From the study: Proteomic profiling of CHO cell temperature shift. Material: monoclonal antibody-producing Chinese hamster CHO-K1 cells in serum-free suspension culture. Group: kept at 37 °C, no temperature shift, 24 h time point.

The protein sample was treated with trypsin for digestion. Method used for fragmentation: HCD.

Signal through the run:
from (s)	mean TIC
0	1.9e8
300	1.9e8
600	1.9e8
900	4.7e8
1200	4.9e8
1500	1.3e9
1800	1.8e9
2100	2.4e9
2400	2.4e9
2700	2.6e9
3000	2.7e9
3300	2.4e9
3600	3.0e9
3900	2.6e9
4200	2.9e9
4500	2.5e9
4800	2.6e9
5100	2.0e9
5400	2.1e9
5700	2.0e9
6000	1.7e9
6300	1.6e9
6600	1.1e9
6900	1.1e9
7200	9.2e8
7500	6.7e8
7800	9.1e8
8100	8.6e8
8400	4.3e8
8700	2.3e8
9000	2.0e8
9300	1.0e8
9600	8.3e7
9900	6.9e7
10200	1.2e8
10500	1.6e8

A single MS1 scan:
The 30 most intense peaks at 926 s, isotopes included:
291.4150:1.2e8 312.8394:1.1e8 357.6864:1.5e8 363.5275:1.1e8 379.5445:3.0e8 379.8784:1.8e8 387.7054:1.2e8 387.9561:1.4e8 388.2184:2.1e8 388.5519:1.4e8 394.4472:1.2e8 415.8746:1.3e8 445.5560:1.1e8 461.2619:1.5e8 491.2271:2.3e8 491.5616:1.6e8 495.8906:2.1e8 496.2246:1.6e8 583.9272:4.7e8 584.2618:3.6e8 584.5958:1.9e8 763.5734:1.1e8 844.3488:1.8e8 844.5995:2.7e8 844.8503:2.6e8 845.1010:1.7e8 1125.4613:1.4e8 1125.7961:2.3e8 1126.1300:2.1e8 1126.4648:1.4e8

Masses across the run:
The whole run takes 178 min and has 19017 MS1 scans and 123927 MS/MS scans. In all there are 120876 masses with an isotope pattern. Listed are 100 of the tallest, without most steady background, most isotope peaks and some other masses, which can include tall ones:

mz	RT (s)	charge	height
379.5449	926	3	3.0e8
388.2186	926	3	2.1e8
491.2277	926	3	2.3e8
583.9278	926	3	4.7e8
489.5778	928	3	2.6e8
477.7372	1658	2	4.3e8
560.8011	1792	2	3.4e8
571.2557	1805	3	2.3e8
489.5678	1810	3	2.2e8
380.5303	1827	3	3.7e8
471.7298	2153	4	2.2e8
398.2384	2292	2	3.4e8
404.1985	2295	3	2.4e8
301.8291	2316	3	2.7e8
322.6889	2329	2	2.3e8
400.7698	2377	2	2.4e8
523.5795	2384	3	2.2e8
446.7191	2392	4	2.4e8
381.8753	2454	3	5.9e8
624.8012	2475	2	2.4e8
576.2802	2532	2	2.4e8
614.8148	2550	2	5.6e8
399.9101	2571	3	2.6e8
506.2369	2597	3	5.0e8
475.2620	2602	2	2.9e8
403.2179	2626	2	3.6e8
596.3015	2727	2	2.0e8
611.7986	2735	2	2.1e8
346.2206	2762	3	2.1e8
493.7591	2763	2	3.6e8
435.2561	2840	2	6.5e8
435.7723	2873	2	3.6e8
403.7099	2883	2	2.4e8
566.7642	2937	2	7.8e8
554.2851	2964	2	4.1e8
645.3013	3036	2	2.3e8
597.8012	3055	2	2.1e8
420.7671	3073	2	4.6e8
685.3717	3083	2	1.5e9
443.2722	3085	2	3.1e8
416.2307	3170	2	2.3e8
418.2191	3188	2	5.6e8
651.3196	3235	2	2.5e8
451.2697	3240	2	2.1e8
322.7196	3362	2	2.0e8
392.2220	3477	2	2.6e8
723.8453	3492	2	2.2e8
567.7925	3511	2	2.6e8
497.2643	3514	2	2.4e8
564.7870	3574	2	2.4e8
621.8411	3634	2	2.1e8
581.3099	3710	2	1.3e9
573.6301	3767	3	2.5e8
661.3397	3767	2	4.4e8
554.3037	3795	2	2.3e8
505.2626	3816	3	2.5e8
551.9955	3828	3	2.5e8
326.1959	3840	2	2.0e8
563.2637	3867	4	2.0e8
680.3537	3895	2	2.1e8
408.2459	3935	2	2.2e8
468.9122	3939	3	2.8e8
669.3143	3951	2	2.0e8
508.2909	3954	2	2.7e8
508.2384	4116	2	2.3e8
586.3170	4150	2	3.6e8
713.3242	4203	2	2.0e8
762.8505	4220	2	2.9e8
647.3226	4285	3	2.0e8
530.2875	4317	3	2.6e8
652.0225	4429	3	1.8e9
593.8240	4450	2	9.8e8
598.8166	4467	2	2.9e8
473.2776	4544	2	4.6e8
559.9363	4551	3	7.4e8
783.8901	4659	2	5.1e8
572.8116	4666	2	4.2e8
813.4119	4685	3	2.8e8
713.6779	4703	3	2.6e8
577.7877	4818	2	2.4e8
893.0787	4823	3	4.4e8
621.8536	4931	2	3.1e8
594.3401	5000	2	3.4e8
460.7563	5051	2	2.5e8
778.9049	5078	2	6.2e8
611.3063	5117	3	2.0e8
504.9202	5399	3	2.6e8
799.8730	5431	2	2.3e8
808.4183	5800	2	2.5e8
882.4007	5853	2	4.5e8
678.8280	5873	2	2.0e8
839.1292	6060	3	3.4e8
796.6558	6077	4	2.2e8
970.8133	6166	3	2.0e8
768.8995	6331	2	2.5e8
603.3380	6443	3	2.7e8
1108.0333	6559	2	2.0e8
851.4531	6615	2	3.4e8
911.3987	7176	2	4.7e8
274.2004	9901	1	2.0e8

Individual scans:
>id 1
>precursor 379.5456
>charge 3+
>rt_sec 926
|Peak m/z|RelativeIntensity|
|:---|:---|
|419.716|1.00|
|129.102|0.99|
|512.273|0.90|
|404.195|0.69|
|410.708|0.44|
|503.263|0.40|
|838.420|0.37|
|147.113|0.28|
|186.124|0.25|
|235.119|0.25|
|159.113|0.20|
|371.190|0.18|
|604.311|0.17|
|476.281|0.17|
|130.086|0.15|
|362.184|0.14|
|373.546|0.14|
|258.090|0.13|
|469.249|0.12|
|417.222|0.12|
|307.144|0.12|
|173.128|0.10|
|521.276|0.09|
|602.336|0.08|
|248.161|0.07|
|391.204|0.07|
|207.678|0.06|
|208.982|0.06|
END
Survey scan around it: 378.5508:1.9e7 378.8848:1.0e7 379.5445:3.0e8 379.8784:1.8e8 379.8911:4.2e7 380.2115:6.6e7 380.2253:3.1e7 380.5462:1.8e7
Likeliest peptide: IGKPHTVPC[Carbamidomethyl]K [99%]
From: Small ribosomal subunit protein uS5 (RPS2, P46791)
What each peak is: 129.102: y1-H2O, 130.086: y1-NH3, 147.113: y1, 186.124: internal-GK, 235.119: internal-PH, 258.090: internal-PC[Carbamidomethyl], 307.144: y2, 362.184: y6-H2O++, 371.190: y6++, 373.546: precursor-H2O+++, 404.195: y3, 410.708: y7-H2O++, 419.716: y7++, 503.263: y4, 512.273: y9++, 604.311: y5, 838.420: y7

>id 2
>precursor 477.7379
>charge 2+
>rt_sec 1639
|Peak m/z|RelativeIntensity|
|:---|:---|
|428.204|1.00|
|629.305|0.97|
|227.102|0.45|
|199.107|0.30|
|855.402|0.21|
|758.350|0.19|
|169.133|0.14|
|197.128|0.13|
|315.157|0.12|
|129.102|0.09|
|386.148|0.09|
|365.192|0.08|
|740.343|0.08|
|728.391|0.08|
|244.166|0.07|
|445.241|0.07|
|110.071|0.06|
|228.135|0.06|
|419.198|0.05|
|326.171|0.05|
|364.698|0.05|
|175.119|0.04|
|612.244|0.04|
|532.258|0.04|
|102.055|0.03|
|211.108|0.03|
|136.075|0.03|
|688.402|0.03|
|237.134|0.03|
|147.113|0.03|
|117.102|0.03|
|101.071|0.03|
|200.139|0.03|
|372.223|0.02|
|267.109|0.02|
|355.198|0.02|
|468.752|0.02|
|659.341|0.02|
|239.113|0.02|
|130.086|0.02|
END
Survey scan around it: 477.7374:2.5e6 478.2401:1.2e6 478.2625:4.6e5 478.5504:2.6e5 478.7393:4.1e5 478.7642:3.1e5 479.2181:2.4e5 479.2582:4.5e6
Likeliest peptide: VPEPC[Carbamidomethyl]QPK [99%]
From: Cornifin alpha (LOC100760951, A0A8C2LP27)
What each peak is: 101.071: immonium Q, 102.055: immonium E, 129.102: y1-H2O, 130.086: y1-NH3, 147.113: y1, 169.133: a2, 197.128: b2, 199.107: internal-PE-CO, 227.102: internal-PE, 244.166: y2, 315.157: y5++, 326.171: b3, 355.198: y3-NH3, 372.223: y3, 386.148: internal-PC[Carbamidomethyl]Q, 419.198: y7-H2O++, 428.204: y7++, 532.258: y4, 612.244: internal-PEPC[Carbamidomethyl]Q, 629.305: y5, 740.343: y6-H2O, 758.350: y6, 855.402: y7

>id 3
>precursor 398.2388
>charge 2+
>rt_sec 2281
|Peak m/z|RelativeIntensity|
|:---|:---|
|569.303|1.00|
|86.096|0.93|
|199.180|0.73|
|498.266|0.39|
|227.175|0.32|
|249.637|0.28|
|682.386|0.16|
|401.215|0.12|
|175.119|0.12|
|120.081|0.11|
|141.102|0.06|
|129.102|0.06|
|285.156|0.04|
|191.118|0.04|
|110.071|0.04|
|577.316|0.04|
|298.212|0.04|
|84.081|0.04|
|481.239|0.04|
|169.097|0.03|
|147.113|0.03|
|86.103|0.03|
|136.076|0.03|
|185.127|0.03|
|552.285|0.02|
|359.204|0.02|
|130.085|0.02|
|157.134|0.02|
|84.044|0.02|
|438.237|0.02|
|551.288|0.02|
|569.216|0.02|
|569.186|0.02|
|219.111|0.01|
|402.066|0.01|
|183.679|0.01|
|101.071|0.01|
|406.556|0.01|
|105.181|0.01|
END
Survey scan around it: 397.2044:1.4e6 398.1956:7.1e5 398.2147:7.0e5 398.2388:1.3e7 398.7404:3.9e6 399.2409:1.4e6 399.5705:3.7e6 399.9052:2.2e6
Likeliest peptide: IIAPPER [99%]
From: Actin, cytoplasmic 1 (ACTB, P48975)
What each peak is: 84.044: immonium E-H2O, 86.096: immonium L/I, 141.102: internal-AP-CO, 157.134: internal-IA-CO, 169.097: internal-AP, 175.119: y1, 185.127: internal-IA, 199.180: a2, 227.175: b2, 249.637: y4++, 285.156: y5++, 298.212: b3, 401.215: y3, 481.239: y4-NH3, 498.266: y4, 551.288: y5-H2O, 569.303: y5, 682.386: y6

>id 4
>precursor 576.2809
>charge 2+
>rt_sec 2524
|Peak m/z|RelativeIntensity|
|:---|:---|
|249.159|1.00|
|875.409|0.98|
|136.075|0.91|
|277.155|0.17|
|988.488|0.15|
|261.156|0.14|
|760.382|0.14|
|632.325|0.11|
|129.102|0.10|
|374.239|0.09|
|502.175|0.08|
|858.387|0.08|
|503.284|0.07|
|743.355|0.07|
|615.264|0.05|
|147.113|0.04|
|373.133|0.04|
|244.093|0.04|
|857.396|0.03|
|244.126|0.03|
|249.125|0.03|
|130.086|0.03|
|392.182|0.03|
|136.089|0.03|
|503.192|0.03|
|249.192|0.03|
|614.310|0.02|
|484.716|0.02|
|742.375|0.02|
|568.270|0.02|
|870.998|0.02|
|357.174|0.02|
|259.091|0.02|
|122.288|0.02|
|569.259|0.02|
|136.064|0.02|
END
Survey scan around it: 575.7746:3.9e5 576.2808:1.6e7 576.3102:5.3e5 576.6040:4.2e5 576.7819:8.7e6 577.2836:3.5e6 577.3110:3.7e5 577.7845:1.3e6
Likeliest peptide: YIDQEELNK [99%]
From: Heat shock protein 90 alpha (cytosolic), class B member 1 (LOC100754792, A0A8C2MUK8)
What each peak is: 129.102: y1-H2O, 130.086: y1-NH3, 136.075: immonium Y, 147.113: y1, 244.093: internal-DQ, 244.126: y2-NH3, 249.159: a2, 259.091: internal-EE, 261.156: y2, 277.155: b2, 357.174: internal-IDQ, 373.133: internal-DQE, 374.239: y3, 392.182: b3, 502.175: internal-DQEE, 503.284: y4, 614.310: y5-H2O, 632.325: y5, 742.375: y6-H2O, 743.355: y6-NH3, 760.382: y6, 857.396: y7-H2O, 858.387: y7-NH3, 875.409: y7, 988.488: y8

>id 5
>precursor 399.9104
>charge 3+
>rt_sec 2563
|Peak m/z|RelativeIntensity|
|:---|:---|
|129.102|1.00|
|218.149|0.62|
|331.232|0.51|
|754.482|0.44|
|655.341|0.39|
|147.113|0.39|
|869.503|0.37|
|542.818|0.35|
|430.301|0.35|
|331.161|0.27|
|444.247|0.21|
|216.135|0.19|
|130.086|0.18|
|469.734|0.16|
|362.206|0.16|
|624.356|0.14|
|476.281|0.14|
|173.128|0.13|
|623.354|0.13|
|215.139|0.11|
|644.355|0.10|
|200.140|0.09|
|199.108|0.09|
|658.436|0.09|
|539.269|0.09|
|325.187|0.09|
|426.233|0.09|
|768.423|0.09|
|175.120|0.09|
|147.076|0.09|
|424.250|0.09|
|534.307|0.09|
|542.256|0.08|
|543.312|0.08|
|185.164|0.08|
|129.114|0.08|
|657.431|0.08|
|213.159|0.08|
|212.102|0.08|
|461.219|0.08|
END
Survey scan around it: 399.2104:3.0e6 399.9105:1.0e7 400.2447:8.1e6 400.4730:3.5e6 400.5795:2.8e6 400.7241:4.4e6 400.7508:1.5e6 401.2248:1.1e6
Likeliest peptide: LSKDPNIVIAK [99%]
From: Protein disulfide-isomerase (A0A8C2LPG3)
What each peak is: 129.102: y1-H2O, 130.086: y1-NH3, 147.113: y1, 173.128: a2, 185.164: internal-IV-CO, 200.140: y2-H2O, 212.102: internal-PN, 213.159: internal-IV, 216.135: internal-SK, 218.149: y2, 325.187: internal-PNI, 331.161: internal-SKD, 331.232: y3, 426.233: b4-H2O, 430.301: y4, 444.247: b4, 534.307: y10-NH3++, 542.818: y10++, 655.341: b6, 657.431: y6, 754.482: y7, 768.423: b7, 869.503: y8

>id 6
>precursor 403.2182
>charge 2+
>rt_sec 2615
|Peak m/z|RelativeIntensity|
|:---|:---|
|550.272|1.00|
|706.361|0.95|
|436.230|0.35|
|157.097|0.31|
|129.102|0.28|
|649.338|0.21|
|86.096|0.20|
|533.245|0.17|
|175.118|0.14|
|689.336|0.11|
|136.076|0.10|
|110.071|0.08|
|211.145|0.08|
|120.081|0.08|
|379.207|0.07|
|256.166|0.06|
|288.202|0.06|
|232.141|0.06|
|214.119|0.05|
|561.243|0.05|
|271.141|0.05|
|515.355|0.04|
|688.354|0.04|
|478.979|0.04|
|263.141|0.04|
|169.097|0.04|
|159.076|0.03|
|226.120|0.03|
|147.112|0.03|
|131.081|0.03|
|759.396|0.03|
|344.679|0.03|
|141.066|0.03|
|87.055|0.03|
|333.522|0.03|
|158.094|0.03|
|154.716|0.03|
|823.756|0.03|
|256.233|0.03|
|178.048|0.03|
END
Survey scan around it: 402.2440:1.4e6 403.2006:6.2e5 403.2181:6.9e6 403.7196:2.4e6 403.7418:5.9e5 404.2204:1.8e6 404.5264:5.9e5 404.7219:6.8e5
Likeliest peptide: VGVNGFGR [99%]
From: Glyceraldehyde-3-phosphate dehydrogenase (GAPDH, P17244)
What each peak is: 87.055: immonium N, 120.081: immonium F, 129.102: a2, 157.097: b2, 158.094: y1-NH3, 175.118: y1, 214.119: internal-VN, 232.141: y2, 256.166: b3, 271.141: internal-GVN, 379.207: y3, 436.230: y4, 533.245: y5-NH3, 550.272: y5, 649.338: y6, 689.336: y7-NH3, 706.361: y7

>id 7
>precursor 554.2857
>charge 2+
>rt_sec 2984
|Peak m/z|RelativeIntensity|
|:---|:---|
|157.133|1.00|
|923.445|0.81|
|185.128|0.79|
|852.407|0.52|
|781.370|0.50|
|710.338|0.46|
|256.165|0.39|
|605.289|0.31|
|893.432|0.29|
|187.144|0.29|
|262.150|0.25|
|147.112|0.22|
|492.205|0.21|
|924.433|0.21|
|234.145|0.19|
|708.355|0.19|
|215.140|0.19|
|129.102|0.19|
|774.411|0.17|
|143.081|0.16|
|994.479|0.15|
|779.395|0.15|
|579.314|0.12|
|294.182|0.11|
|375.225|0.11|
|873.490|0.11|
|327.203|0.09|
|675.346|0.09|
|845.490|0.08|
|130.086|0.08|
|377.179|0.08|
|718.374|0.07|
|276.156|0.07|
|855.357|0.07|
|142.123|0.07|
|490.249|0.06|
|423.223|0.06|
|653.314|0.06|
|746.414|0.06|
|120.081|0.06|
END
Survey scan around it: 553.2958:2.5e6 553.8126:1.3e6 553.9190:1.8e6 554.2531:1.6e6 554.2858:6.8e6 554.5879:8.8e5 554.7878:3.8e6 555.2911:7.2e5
Likeliest peptide: ALAAAGYDVEK [99%]
From: Histone H2A type 1 (I79_008702, G3HDT6)
What each peak is: 129.102: y1-H2O, 130.086: y1-NH3, 143.081: internal-AA, 147.112: y1, 157.133: a2, 185.128: b2, 256.165: b3, 276.156: y2, 327.203: b4, 375.225: y3, 490.249: y4, 653.314: y5, 710.338: y6, 781.370: y7, 852.407: y8, 923.445: y9

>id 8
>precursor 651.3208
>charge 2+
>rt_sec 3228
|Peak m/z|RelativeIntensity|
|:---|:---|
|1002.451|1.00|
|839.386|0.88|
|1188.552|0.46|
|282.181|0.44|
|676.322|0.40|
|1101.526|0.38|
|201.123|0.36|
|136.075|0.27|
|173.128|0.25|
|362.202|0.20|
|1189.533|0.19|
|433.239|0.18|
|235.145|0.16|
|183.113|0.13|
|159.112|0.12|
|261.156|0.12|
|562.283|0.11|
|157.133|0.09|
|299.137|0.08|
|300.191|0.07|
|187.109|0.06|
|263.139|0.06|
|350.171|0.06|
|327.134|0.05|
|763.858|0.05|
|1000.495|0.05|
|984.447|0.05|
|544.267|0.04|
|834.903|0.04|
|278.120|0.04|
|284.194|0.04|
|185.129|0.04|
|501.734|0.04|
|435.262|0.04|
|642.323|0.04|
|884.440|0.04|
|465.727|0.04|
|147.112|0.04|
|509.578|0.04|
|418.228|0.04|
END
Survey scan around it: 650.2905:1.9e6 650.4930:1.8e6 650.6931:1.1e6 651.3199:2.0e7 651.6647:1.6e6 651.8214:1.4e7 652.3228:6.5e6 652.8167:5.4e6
Likeliest peptide: ISVYYNEATGGK [99%]
From: Tubulin beta-5 chain (TUBB5, P69893)
What each peak is: 136.075: immonium Y, 147.112: y1, 173.128: a2, 183.113: b2-H2O, 187.109: y2-NH3, 201.123: b2, 235.145: internal-VY-CO, 261.156: y3, 263.139: internal-VY, 282.181: b3-H2O, 299.137: internal-YY-CO, 300.191: b3, 327.134: internal-YY, 350.171: internal-SVY, 362.202: y4, 433.239: y5, 501.734: y9++, 544.267: y6-H2O, 562.283: y6, 676.322: y7, 839.386: y8, 984.447: y9-H2O, 1002.451: y9, 1101.526: y10, 1188.552: y11

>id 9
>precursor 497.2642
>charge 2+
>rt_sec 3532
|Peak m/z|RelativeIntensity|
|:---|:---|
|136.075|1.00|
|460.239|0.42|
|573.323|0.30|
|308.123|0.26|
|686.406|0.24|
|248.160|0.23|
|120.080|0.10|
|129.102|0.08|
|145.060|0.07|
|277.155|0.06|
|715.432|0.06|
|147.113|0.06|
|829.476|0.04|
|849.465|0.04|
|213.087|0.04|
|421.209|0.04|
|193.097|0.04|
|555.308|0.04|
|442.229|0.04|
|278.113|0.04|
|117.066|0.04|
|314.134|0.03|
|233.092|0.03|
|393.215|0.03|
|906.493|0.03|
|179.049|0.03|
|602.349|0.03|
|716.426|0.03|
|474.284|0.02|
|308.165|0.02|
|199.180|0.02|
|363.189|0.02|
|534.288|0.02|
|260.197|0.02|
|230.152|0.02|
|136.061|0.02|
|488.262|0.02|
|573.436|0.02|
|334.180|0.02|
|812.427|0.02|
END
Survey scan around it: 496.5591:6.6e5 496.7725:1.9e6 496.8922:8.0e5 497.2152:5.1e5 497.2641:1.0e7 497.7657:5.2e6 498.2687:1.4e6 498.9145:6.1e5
Likeliest peptide: SGYLLPDTK [99%]
From: Endoplasmin (Hsp90b1, G3HQM6)
What each peak is: 117.066: a2, 129.102: y1-H2O, 136.075: immonium Y, 145.060: b2, 147.113: y1, 213.087: internal-PD, 230.152: y2-H2O, 248.160: y2, 277.155: internal-YL, 308.123: b3, 314.134: internal-PDT, 363.189: y3, 393.215: a4, 421.209: b4, 442.229: y4-H2O, 460.239: y4, 488.262: precursor-H2O++, 534.288: b5, 555.308: y5-H2O, 573.323: y5, 686.406: y6, 849.465: y7, 906.493: y8

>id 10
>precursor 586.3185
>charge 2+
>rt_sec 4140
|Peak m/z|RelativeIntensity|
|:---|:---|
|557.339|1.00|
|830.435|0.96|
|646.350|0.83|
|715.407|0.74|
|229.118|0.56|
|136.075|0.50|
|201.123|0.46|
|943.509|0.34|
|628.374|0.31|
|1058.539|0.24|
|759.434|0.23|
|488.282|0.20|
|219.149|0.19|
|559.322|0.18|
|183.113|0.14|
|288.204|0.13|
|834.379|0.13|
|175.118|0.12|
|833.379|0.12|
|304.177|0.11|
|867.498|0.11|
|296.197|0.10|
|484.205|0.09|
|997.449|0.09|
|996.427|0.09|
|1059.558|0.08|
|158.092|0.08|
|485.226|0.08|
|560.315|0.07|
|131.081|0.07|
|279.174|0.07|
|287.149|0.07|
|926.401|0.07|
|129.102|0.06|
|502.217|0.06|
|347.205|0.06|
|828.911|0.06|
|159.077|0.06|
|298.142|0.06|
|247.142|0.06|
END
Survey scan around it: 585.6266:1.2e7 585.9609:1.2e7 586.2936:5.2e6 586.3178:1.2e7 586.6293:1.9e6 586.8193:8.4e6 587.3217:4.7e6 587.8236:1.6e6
Likeliest peptide: LDIDSAPITAR [99%]
From: Pyruvate kinase (Pkm, A0A9J7K853)
What each peak is: 131.081: internal-SA-CO, 158.092: y1-NH3, 159.077: internal-SA, 175.118: y1, 201.123: a2, 229.118: b2, 279.174: y5++, 347.205: y3, 557.339: y5, 628.374: y6, 715.407: y7, 830.435: y8, 943.509: y9, 1058.539: y10
Probably co-isolated: VFDKDGNGYISAAELR (3+, m/z 585.63): 247.142: b2, 288.204: y2, 488.282: y4, 559.322: y5, 646.350: y6, 759.434: y7, 833.379: b8

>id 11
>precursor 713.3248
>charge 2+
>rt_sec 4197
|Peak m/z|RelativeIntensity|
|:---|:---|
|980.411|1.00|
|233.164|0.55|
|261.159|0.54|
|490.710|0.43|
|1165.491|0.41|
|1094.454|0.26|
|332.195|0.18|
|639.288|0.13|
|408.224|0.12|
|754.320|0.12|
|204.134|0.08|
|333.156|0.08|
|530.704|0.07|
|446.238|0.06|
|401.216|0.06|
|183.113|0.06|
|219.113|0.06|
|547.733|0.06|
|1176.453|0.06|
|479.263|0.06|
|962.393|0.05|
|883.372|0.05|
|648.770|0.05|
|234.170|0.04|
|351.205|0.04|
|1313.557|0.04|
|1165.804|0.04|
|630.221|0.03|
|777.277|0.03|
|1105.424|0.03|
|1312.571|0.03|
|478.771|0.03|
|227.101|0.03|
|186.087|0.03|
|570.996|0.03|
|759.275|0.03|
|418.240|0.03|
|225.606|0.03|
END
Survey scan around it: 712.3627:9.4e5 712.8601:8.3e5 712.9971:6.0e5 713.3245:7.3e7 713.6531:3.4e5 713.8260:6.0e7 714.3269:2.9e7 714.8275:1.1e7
Likeliest peptide: IFANPEDC[Carbamidomethyl]AGFGK [99%]
From: Microsomal glutathione S-transferase 1 (H671_8g19410, A0A061HWY0)
What each peak is: 186.087: internal-AN, 204.134: y2, 219.113: internal-FA, 227.101: internal-PE, 233.164: a2, 261.159: b2, 332.195: b3, 333.156: internal-FAN, 351.205: y3, 408.224: y4, 446.238: b4, 479.263: y5, 490.710: y9++, 547.733: y10++, 630.221: internal-PEDC[Carbamidomethyl]AG, 639.288: y6, 754.320: y7, 883.372: y8, 962.393: y9-H2O, 980.411: y9, 1094.454: y10, 1165.491: y11, 1312.571: y12

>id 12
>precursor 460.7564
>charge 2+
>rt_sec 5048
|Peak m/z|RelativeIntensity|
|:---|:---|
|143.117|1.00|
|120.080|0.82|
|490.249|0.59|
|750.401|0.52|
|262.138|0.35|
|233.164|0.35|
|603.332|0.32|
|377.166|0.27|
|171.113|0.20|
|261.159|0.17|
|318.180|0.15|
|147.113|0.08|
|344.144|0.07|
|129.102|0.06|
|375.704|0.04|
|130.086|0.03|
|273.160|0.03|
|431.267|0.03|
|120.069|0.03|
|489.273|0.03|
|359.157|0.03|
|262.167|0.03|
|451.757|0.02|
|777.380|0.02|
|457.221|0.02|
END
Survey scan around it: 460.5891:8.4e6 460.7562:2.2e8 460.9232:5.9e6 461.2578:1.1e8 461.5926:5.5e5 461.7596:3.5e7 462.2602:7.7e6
Likeliest peptide: GLFIIDDK [99%]
From: Peroxiredoxin-1 (PRDX1, Q9JKY1)
What each peak is: 120.080: immonium F, 129.102: y1-H2O, 130.086: y1-NH3, 143.117: a2, 147.113: y1, 171.113: b2, 233.164: internal-LF-CO, 261.159: internal-LF, 262.138: y2, 318.180: b3, 344.144: internal-IDD, 359.157: y3-H2O, 375.704: y6++, 377.166: y3, 431.267: b4, 451.757: precursor-H2O++, 489.273: internal-FIID, 490.249: y4, 603.332: y5, 750.401: y6

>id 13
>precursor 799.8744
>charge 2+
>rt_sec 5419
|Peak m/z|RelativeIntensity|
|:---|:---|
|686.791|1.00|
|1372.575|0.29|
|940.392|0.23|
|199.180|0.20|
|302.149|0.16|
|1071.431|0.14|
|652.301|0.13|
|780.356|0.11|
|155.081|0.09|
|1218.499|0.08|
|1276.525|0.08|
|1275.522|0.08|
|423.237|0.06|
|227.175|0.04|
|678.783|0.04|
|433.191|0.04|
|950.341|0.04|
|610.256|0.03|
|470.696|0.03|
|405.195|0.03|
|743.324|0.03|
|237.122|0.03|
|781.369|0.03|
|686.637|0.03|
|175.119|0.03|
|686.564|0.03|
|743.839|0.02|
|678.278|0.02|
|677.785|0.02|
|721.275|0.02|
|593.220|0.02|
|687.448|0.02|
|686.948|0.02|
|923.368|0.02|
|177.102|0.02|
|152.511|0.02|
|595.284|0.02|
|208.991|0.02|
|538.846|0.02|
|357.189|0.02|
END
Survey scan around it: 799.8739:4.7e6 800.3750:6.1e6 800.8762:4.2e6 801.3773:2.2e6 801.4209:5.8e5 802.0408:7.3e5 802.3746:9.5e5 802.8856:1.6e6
Likeliest peptide: IIPGFMC[Carbamidomethyl]QGGDFTR [99%]
From: Peptidyl-prolyl cis-trans isomerase A (PPIA, P14851)
What each peak is: 155.081: internal-PG, 175.119: y1, 199.180: a2, 227.175: b2, 302.149: internal-PGF, 423.237: y3, 433.191: internal-PGFM, 470.696: y8++, 593.220: internal-PGFMC[Carbamidomethyl], 595.284: y5, 652.301: y6, 677.785: y12-H2O++, 678.278: y12-NH3++, 686.791: y12++, 721.275: internal-PGFMC[Carbamidomethyl]Q, 743.324: y13++, 780.356: y7, 923.368: y8-NH3, 940.392: y8, 1071.431: y9, 1218.499: y10, 1275.522: y11, 1276.525: y11 isotope, 1372.575: y12

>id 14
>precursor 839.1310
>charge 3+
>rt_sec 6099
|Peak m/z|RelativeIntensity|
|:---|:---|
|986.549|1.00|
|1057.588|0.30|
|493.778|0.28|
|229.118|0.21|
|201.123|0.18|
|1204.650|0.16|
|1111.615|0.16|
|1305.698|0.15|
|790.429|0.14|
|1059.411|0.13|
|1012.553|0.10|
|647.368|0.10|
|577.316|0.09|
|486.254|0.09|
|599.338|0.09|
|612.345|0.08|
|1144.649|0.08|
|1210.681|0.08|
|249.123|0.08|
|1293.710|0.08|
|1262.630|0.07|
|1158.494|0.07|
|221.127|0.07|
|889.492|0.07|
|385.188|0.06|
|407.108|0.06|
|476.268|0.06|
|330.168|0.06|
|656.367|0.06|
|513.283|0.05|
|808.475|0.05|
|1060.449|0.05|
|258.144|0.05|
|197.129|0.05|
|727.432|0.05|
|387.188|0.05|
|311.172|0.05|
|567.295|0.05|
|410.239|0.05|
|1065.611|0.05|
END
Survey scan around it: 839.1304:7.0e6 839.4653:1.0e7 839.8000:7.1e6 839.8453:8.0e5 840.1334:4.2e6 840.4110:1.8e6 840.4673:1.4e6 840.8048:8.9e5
Likeliest peptide: VETGVLKPGMVVTFAPVNVTTEVK [99%]
From: Elongation factor 1-alpha 1 (EEF1A1, P62629)
What each peak is: 197.129: internal-PV, 201.123: a2, 221.127: internal-TF-CO, 229.118: b2, 249.123: internal-TF, 258.144: internal-TGV, 311.172: internal-PVN, 330.168: b3, 385.188: internal-PGMV, 387.188: b4, 410.239: internal-PVNV, 476.268: y4, 486.254: b5, 493.778: y9++, 577.316: y5, 599.338: b6, 647.368: b13-H2O++, 656.367: b13++, 727.432: b7, 790.429: y7, 889.492: y8, 986.549: y9, 1012.553: b10, 1057.588: y10, 1111.615: b11, 1204.650: y11, 1210.681: b12, 1293.710: b13-H2O, 1305.698: y12

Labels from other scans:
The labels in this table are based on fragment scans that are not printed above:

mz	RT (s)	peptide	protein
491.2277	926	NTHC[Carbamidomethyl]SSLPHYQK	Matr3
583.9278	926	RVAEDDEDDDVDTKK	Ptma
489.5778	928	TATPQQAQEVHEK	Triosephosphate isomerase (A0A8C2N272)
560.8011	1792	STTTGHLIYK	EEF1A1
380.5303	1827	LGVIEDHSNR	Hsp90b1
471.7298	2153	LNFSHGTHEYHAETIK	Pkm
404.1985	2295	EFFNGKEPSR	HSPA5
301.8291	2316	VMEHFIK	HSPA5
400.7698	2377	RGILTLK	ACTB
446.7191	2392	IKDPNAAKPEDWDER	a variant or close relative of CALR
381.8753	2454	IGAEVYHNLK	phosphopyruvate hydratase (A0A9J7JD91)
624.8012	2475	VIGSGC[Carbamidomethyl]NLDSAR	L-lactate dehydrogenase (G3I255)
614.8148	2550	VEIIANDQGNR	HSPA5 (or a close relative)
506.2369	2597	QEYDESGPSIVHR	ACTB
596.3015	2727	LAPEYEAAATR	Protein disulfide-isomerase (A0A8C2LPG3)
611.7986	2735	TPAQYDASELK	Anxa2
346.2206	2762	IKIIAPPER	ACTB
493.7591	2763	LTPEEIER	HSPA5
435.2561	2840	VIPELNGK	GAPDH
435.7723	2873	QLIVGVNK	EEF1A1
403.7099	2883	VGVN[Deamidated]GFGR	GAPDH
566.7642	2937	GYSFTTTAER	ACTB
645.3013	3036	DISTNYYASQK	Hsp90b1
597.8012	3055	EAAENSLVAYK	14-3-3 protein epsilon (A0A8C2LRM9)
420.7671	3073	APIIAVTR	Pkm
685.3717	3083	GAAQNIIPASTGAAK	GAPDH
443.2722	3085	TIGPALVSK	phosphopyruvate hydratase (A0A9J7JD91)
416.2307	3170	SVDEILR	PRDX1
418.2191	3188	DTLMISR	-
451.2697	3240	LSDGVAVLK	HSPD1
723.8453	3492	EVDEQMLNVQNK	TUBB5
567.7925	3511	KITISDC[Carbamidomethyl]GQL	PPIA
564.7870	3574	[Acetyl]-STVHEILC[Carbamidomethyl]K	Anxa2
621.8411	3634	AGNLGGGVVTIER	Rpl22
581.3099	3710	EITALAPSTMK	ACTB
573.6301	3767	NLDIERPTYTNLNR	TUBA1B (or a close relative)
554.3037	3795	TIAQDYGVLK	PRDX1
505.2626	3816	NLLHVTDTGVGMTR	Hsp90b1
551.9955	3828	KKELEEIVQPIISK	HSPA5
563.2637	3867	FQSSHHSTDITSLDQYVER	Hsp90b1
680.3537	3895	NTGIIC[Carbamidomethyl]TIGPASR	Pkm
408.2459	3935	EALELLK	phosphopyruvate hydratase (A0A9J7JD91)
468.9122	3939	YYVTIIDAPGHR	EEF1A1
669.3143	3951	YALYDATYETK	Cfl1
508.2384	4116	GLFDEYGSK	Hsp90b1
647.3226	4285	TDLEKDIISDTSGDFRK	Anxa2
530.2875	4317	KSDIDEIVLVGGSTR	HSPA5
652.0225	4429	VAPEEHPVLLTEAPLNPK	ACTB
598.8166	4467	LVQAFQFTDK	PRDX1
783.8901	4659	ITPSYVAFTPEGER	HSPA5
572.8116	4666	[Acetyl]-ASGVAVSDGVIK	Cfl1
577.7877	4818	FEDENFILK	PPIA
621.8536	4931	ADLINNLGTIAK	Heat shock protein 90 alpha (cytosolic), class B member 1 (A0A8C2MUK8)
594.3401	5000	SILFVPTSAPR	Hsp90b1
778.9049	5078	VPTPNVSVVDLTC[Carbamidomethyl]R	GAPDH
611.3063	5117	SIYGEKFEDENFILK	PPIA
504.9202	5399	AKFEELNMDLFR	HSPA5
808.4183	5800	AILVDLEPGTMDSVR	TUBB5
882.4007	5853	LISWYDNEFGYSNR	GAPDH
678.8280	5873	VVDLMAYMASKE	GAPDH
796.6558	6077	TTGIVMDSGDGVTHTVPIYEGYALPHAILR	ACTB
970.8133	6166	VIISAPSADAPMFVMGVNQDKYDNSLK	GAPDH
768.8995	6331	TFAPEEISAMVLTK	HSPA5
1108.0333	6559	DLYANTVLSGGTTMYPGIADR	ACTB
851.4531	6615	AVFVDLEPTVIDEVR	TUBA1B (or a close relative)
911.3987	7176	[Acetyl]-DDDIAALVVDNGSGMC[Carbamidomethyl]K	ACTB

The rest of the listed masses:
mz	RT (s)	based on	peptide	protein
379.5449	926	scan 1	IGKPHTVPC[Carbamidomethyl]K	RPS2
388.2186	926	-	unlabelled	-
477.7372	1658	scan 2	VPEPC[Carbamidomethyl]QPK	Cornifin alpha (A0A8C2LP27)
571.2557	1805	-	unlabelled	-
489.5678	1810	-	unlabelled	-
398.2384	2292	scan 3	IIAPPER	ACTB
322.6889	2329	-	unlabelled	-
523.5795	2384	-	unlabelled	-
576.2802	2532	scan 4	YIDQEELNK	Heat shock protein 90 alpha (cytosolic), class B member 1 (A0A8C2MUK8)
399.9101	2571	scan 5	LSKDPNIVIAK	Protein disulfide-isomerase (A0A8C2LPG3)
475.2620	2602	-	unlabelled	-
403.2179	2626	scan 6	VGVNGFGR	GAPDH
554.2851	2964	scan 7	ALAAAGYDVEK	Histone H2A type 1 (G3HDT6)
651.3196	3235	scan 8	ISVYYNEATGGK	TUBB5
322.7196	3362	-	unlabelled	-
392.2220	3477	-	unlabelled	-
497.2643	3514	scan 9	SGYLLPDTK	Hsp90b1
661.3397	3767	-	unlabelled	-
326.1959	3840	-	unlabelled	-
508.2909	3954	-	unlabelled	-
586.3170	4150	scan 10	LDIDSAPITAR	Pkm
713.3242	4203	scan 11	IFANPEDC[Carbamidomethyl]AGFGK	Microsomal glutathione S-transferase 1 (A0A061HWY0)
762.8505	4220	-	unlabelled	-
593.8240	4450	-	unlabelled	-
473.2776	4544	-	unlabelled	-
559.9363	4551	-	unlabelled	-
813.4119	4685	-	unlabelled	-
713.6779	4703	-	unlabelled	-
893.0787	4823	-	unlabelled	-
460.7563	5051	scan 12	GLFIIDDK	PRDX1
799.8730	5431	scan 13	IIPGFMC[Carbamidomethyl]QGGDFTR	PPIA
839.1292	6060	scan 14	VETGVLKPGMVVTFAPVNVTTEVK	EEF1A1
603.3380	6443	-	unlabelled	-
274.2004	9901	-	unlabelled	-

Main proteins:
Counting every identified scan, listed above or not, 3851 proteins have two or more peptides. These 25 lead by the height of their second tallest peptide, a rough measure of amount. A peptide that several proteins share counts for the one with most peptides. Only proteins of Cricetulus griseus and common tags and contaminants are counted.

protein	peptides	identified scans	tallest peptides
Actin, cytoplasmic 1 (ACTB, P48975)	123	530	1.8e9 1.3e9 1.0e9
Glyceraldehyde-3-phosphate dehydrogenase (GAPDH, P17244)	109	531	1.5e9 1.0e9 8.6e8
Elongation factor 1-alpha 1 (EEF1A1, P62629)	84	303	1.2e9 6.7e8 3.6e8
Endoplasmic reticulum chaperone BiP (HSPA5, G3I8R9)	76	336	7.0e8 5.6e8 5.5e8
Endoplasmin (Hsp90b1, G3HQM6)	107	572	4.2e8 3.7e8 3.4e8
Pyruvate kinase (Pkm, A0A9J7K853)	76	278	4.6e8 3.6e8 3.1e8
phosphopyruvate hydratase (LOC113830659, A0A9J7JD91)	69	250	5.9e8 3.1e8 2.2e8
Peroxiredoxin-1 (PRDX1, Q9JKY1)	22	56	3.9e8 2.9e8 2.7e8
Heat shock protein 90 alpha (cytosolic), class B member 1 (LOC100754792, A0A8C2MUK8)	83	238	3.1e8 2.6e8 2.4e8
Peptidyl-prolyl cis-trans isomerase A (PPIA, P14851)	33	93	3.5e8 2.6e8 2.4e8
Tubulin beta-5 chain (TUBB5, P69893)	101	266	2.5e8 2.5e8 2.4e8
Heat shock cognate 71 kDa protein (HSPA8, P19378)	73	213	2.6e8 2.5e8 2.3e8
Tubulin alpha-1B chain (TUBA1B, P68361)	56	165	3.4e8 2.5e8 1.7e8
Histone H2A type 1 (I79_008702, G3HDT6)	26	43	4.1e8 2.2e8 1.7e8
14-3-3 protein epsilon (LOC100753603, A0A8C2LRM9)	39	152	2.8e8 2.1e8 1.0e8
Annexin (Anxa2, A0A8C2QG32)	53	109	2.4e8 2.1e8 2.1e8
Protein disulfide-isomerase (A0A8C2LPG3)	77	157	2.6e8 2.0e8 1.7e8
Cofilin 1, non-muscle (Cfl1, G3IDM2)	23	89	4.2e8 2.0e8 9.1e7
Calreticulin (CALR, Q8K3H7)	48	145	2.4e8 1.9e8 1.9e8
60 kDa heat shock protein, mitochondrial (HSPD1, P18687)	70	240	2.1e8 1.8e8 1.8e8
L-lactate dehydrogenase (I79_017480, G3I255)	44	88	2.4e8 1.8e8 1.3e8
Phosphoglycerate kinase 1 (PGK1, P50310)	49	117	1.7e8 1.6e8 1.2e8
Nucleolin (Ncl, A0A8C2QPD9)	58	115	1.9e8 1.5e8 1.4e8
Heterogeneous nuclear ribonucleoprotein A1 (Hnrnpa1, A0A8C2M0H3)	42	89	2.1e8 1.5e8 6.8e7
Prothymosin alpha (Ptma, A0A9J7FBS8)	7	30	4.7e8 1.5e8 1.2e8

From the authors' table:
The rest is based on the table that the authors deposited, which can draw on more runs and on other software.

**Protein levels in antibody-producing CHO-K1 cells after a shift from 37 °C to 31 °C**

Chinese hamster ovary cells are the main host for manufacturing therapeutic antibodies, and lowering the culture temperature partway through a run is a common way to slow growth, prolong viability and improve product quality. Here a CHO-K1 line making a monoclonal antibody was grown in serum-free suspension culture, and some flasks were moved from 37 °C to 31 °C two days after seeding. Cells were sampled one and two days after the shift, alongside cultures kept at 37 °C.

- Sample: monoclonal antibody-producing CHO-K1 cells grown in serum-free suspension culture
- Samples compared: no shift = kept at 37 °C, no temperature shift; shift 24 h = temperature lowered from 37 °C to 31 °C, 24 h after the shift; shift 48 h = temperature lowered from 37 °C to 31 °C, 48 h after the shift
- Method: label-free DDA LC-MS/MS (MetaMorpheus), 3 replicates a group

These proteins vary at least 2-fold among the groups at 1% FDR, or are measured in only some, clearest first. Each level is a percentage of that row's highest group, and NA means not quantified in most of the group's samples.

- I79_022666 Antigen KI-67 [G3IFZ0]: no shift = 93, shift 24 h = 100, shift 48 h = 29
- Kpna2 Importin subunit alpha [G3HCT1]: no shift = 100, shift 24 h = 85, shift 48 h = 29
- I79_005894 DNA (cytosine-5)-methyltransferase [G3H6D9]: no shift = 100, shift 24 h = 78, shift 48 h = 41
- Rrm2 Ribonucleoside-diphosphate reductase subunit M2 [G3I2K8]: no shift = 100, shift 24 h = 85, shift 48 h = 30
- I79_017689 DnaJ-like subfamily C member 9 [G3I2P6]: no shift = 100, shift 24 h = 69, shift 48 h = 44
- I79_018788 DNA topoisomerase 2 [G3I5N5]: no shift = 98, shift 24 h = 100, shift 48 h = 35
- I79_023513 Phosphomannomutase [G3II51]: no shift = 41, shift 24 h = 100, shift 48 h = 88
- I79_022973 Heat shock cognate 71 kDa protein [G3IGQ2]: no shift = 100, shift 24 h = 58, shift 48 h = 37
- I79_009935 Elongation factor 1-alpha 1 [G3HH39]: no shift = 100, shift 24 h = 45, shift 48 h = 30
- Eif4a2 Eukaryotic initiation factor 4A-II [G3HYG2]: no shift = 100, shift 24 h = 50, shift 48 h = 38
- Lxn Latexin [G3I519]: no shift = 44, shift 24 h = 73, shift 48 h = 100
- Akr1e2 1,5-anhydro-D-fructose reductase [G3GR83]: no shift = 47, shift 24 h = 70, shift 48 h = 100
- I79_024032 Phosphomannomutase [G3IJJ7]: no shift = 45, shift 24 h = 100, shift 48 h = 83
- Pbk Lymphokine-activated killer T-cell-originated protein kinase [G3HNI7]: no shift = 97, shift 24 h = 100, shift 48 h = 45
- I79_011744 Large ribosomal subunit protein eL27 [G3HM00]: no shift = 100, shift 24 h = 72, shift 48 h = 49
- I79_014532 Sushi, von Willebrand factor type A, EGF and pentraxin domain-containing protein 1 [G3HUC4]: no shift = 100, shift 24 h = 65, shift 48 h = 41
- Cetn3 Centrin-3 [G3HL74]: no shift = 100, shift 24 h = 40, shift 48 h = NA
- H671_1g1910 40S ribosomal protein S12 [G3H682]: no shift = 41, shift 24 h = 49, shift 48 h = 100
- I79_016606 non-specific serine/threonine protein kinase [G3HZU2]: no shift = 100, shift 24 h = 65, shift 48 h = 45
- I79_018102 Thrombomodulin [G3I3T4]: no shift = 47, shift 24 h = 65, shift 48 h = 100
- I79_016847 Transcription factor BTF3 [G3I0G1]: no shift = 100, shift 24 h = 76, shift 48 h = 49
- Tmem59 Transmembrane protein 59 [G3GTM1]: no shift = 50, shift 24 h = 99, shift 48 h = 100
- I79_006548 ATP-binding cassette sub-family A member 5 [G3H850]: no shift = 46, shift 24 h = NA, shift 48 h = 100
- I79_002774 Segment polarity protein dishevelled-like DVL-2 [G3GYA1]: no shift = 100, shift 24 h = 72, shift 48 h = 46
- Abcc5 ATP binding cassette subfamily C member 5 [G3I322]: no shift = 50, shift 24 h = 64, shift 48 h = 100
- H671_1g2333 Glutamine synthetase [G3HLB3]: no shift = 47, shift 24 h = 64, shift 48 h = 100

Cell-cycle and DNA-replication proteins such as Ki-67, ribonucleotide reductase M2, topoisomerase 2, importin alpha-2 and PBK stay high at 37 °C and one day after the shift, then drop to between about a third and a half two days after it, which fits the growth arrest that mild hypothermia causes in CHO cells. Latexin, 1,5-anhydro-D-fructose reductase, thrombomodulin, glutamine synthetase and the transporter ABCC5 instead rise to their highest levels by the second day. The 37 °C cultures were sampled at the same time as the one-day group, so the two-day group is also a day older, and culture age may contribute to its differences.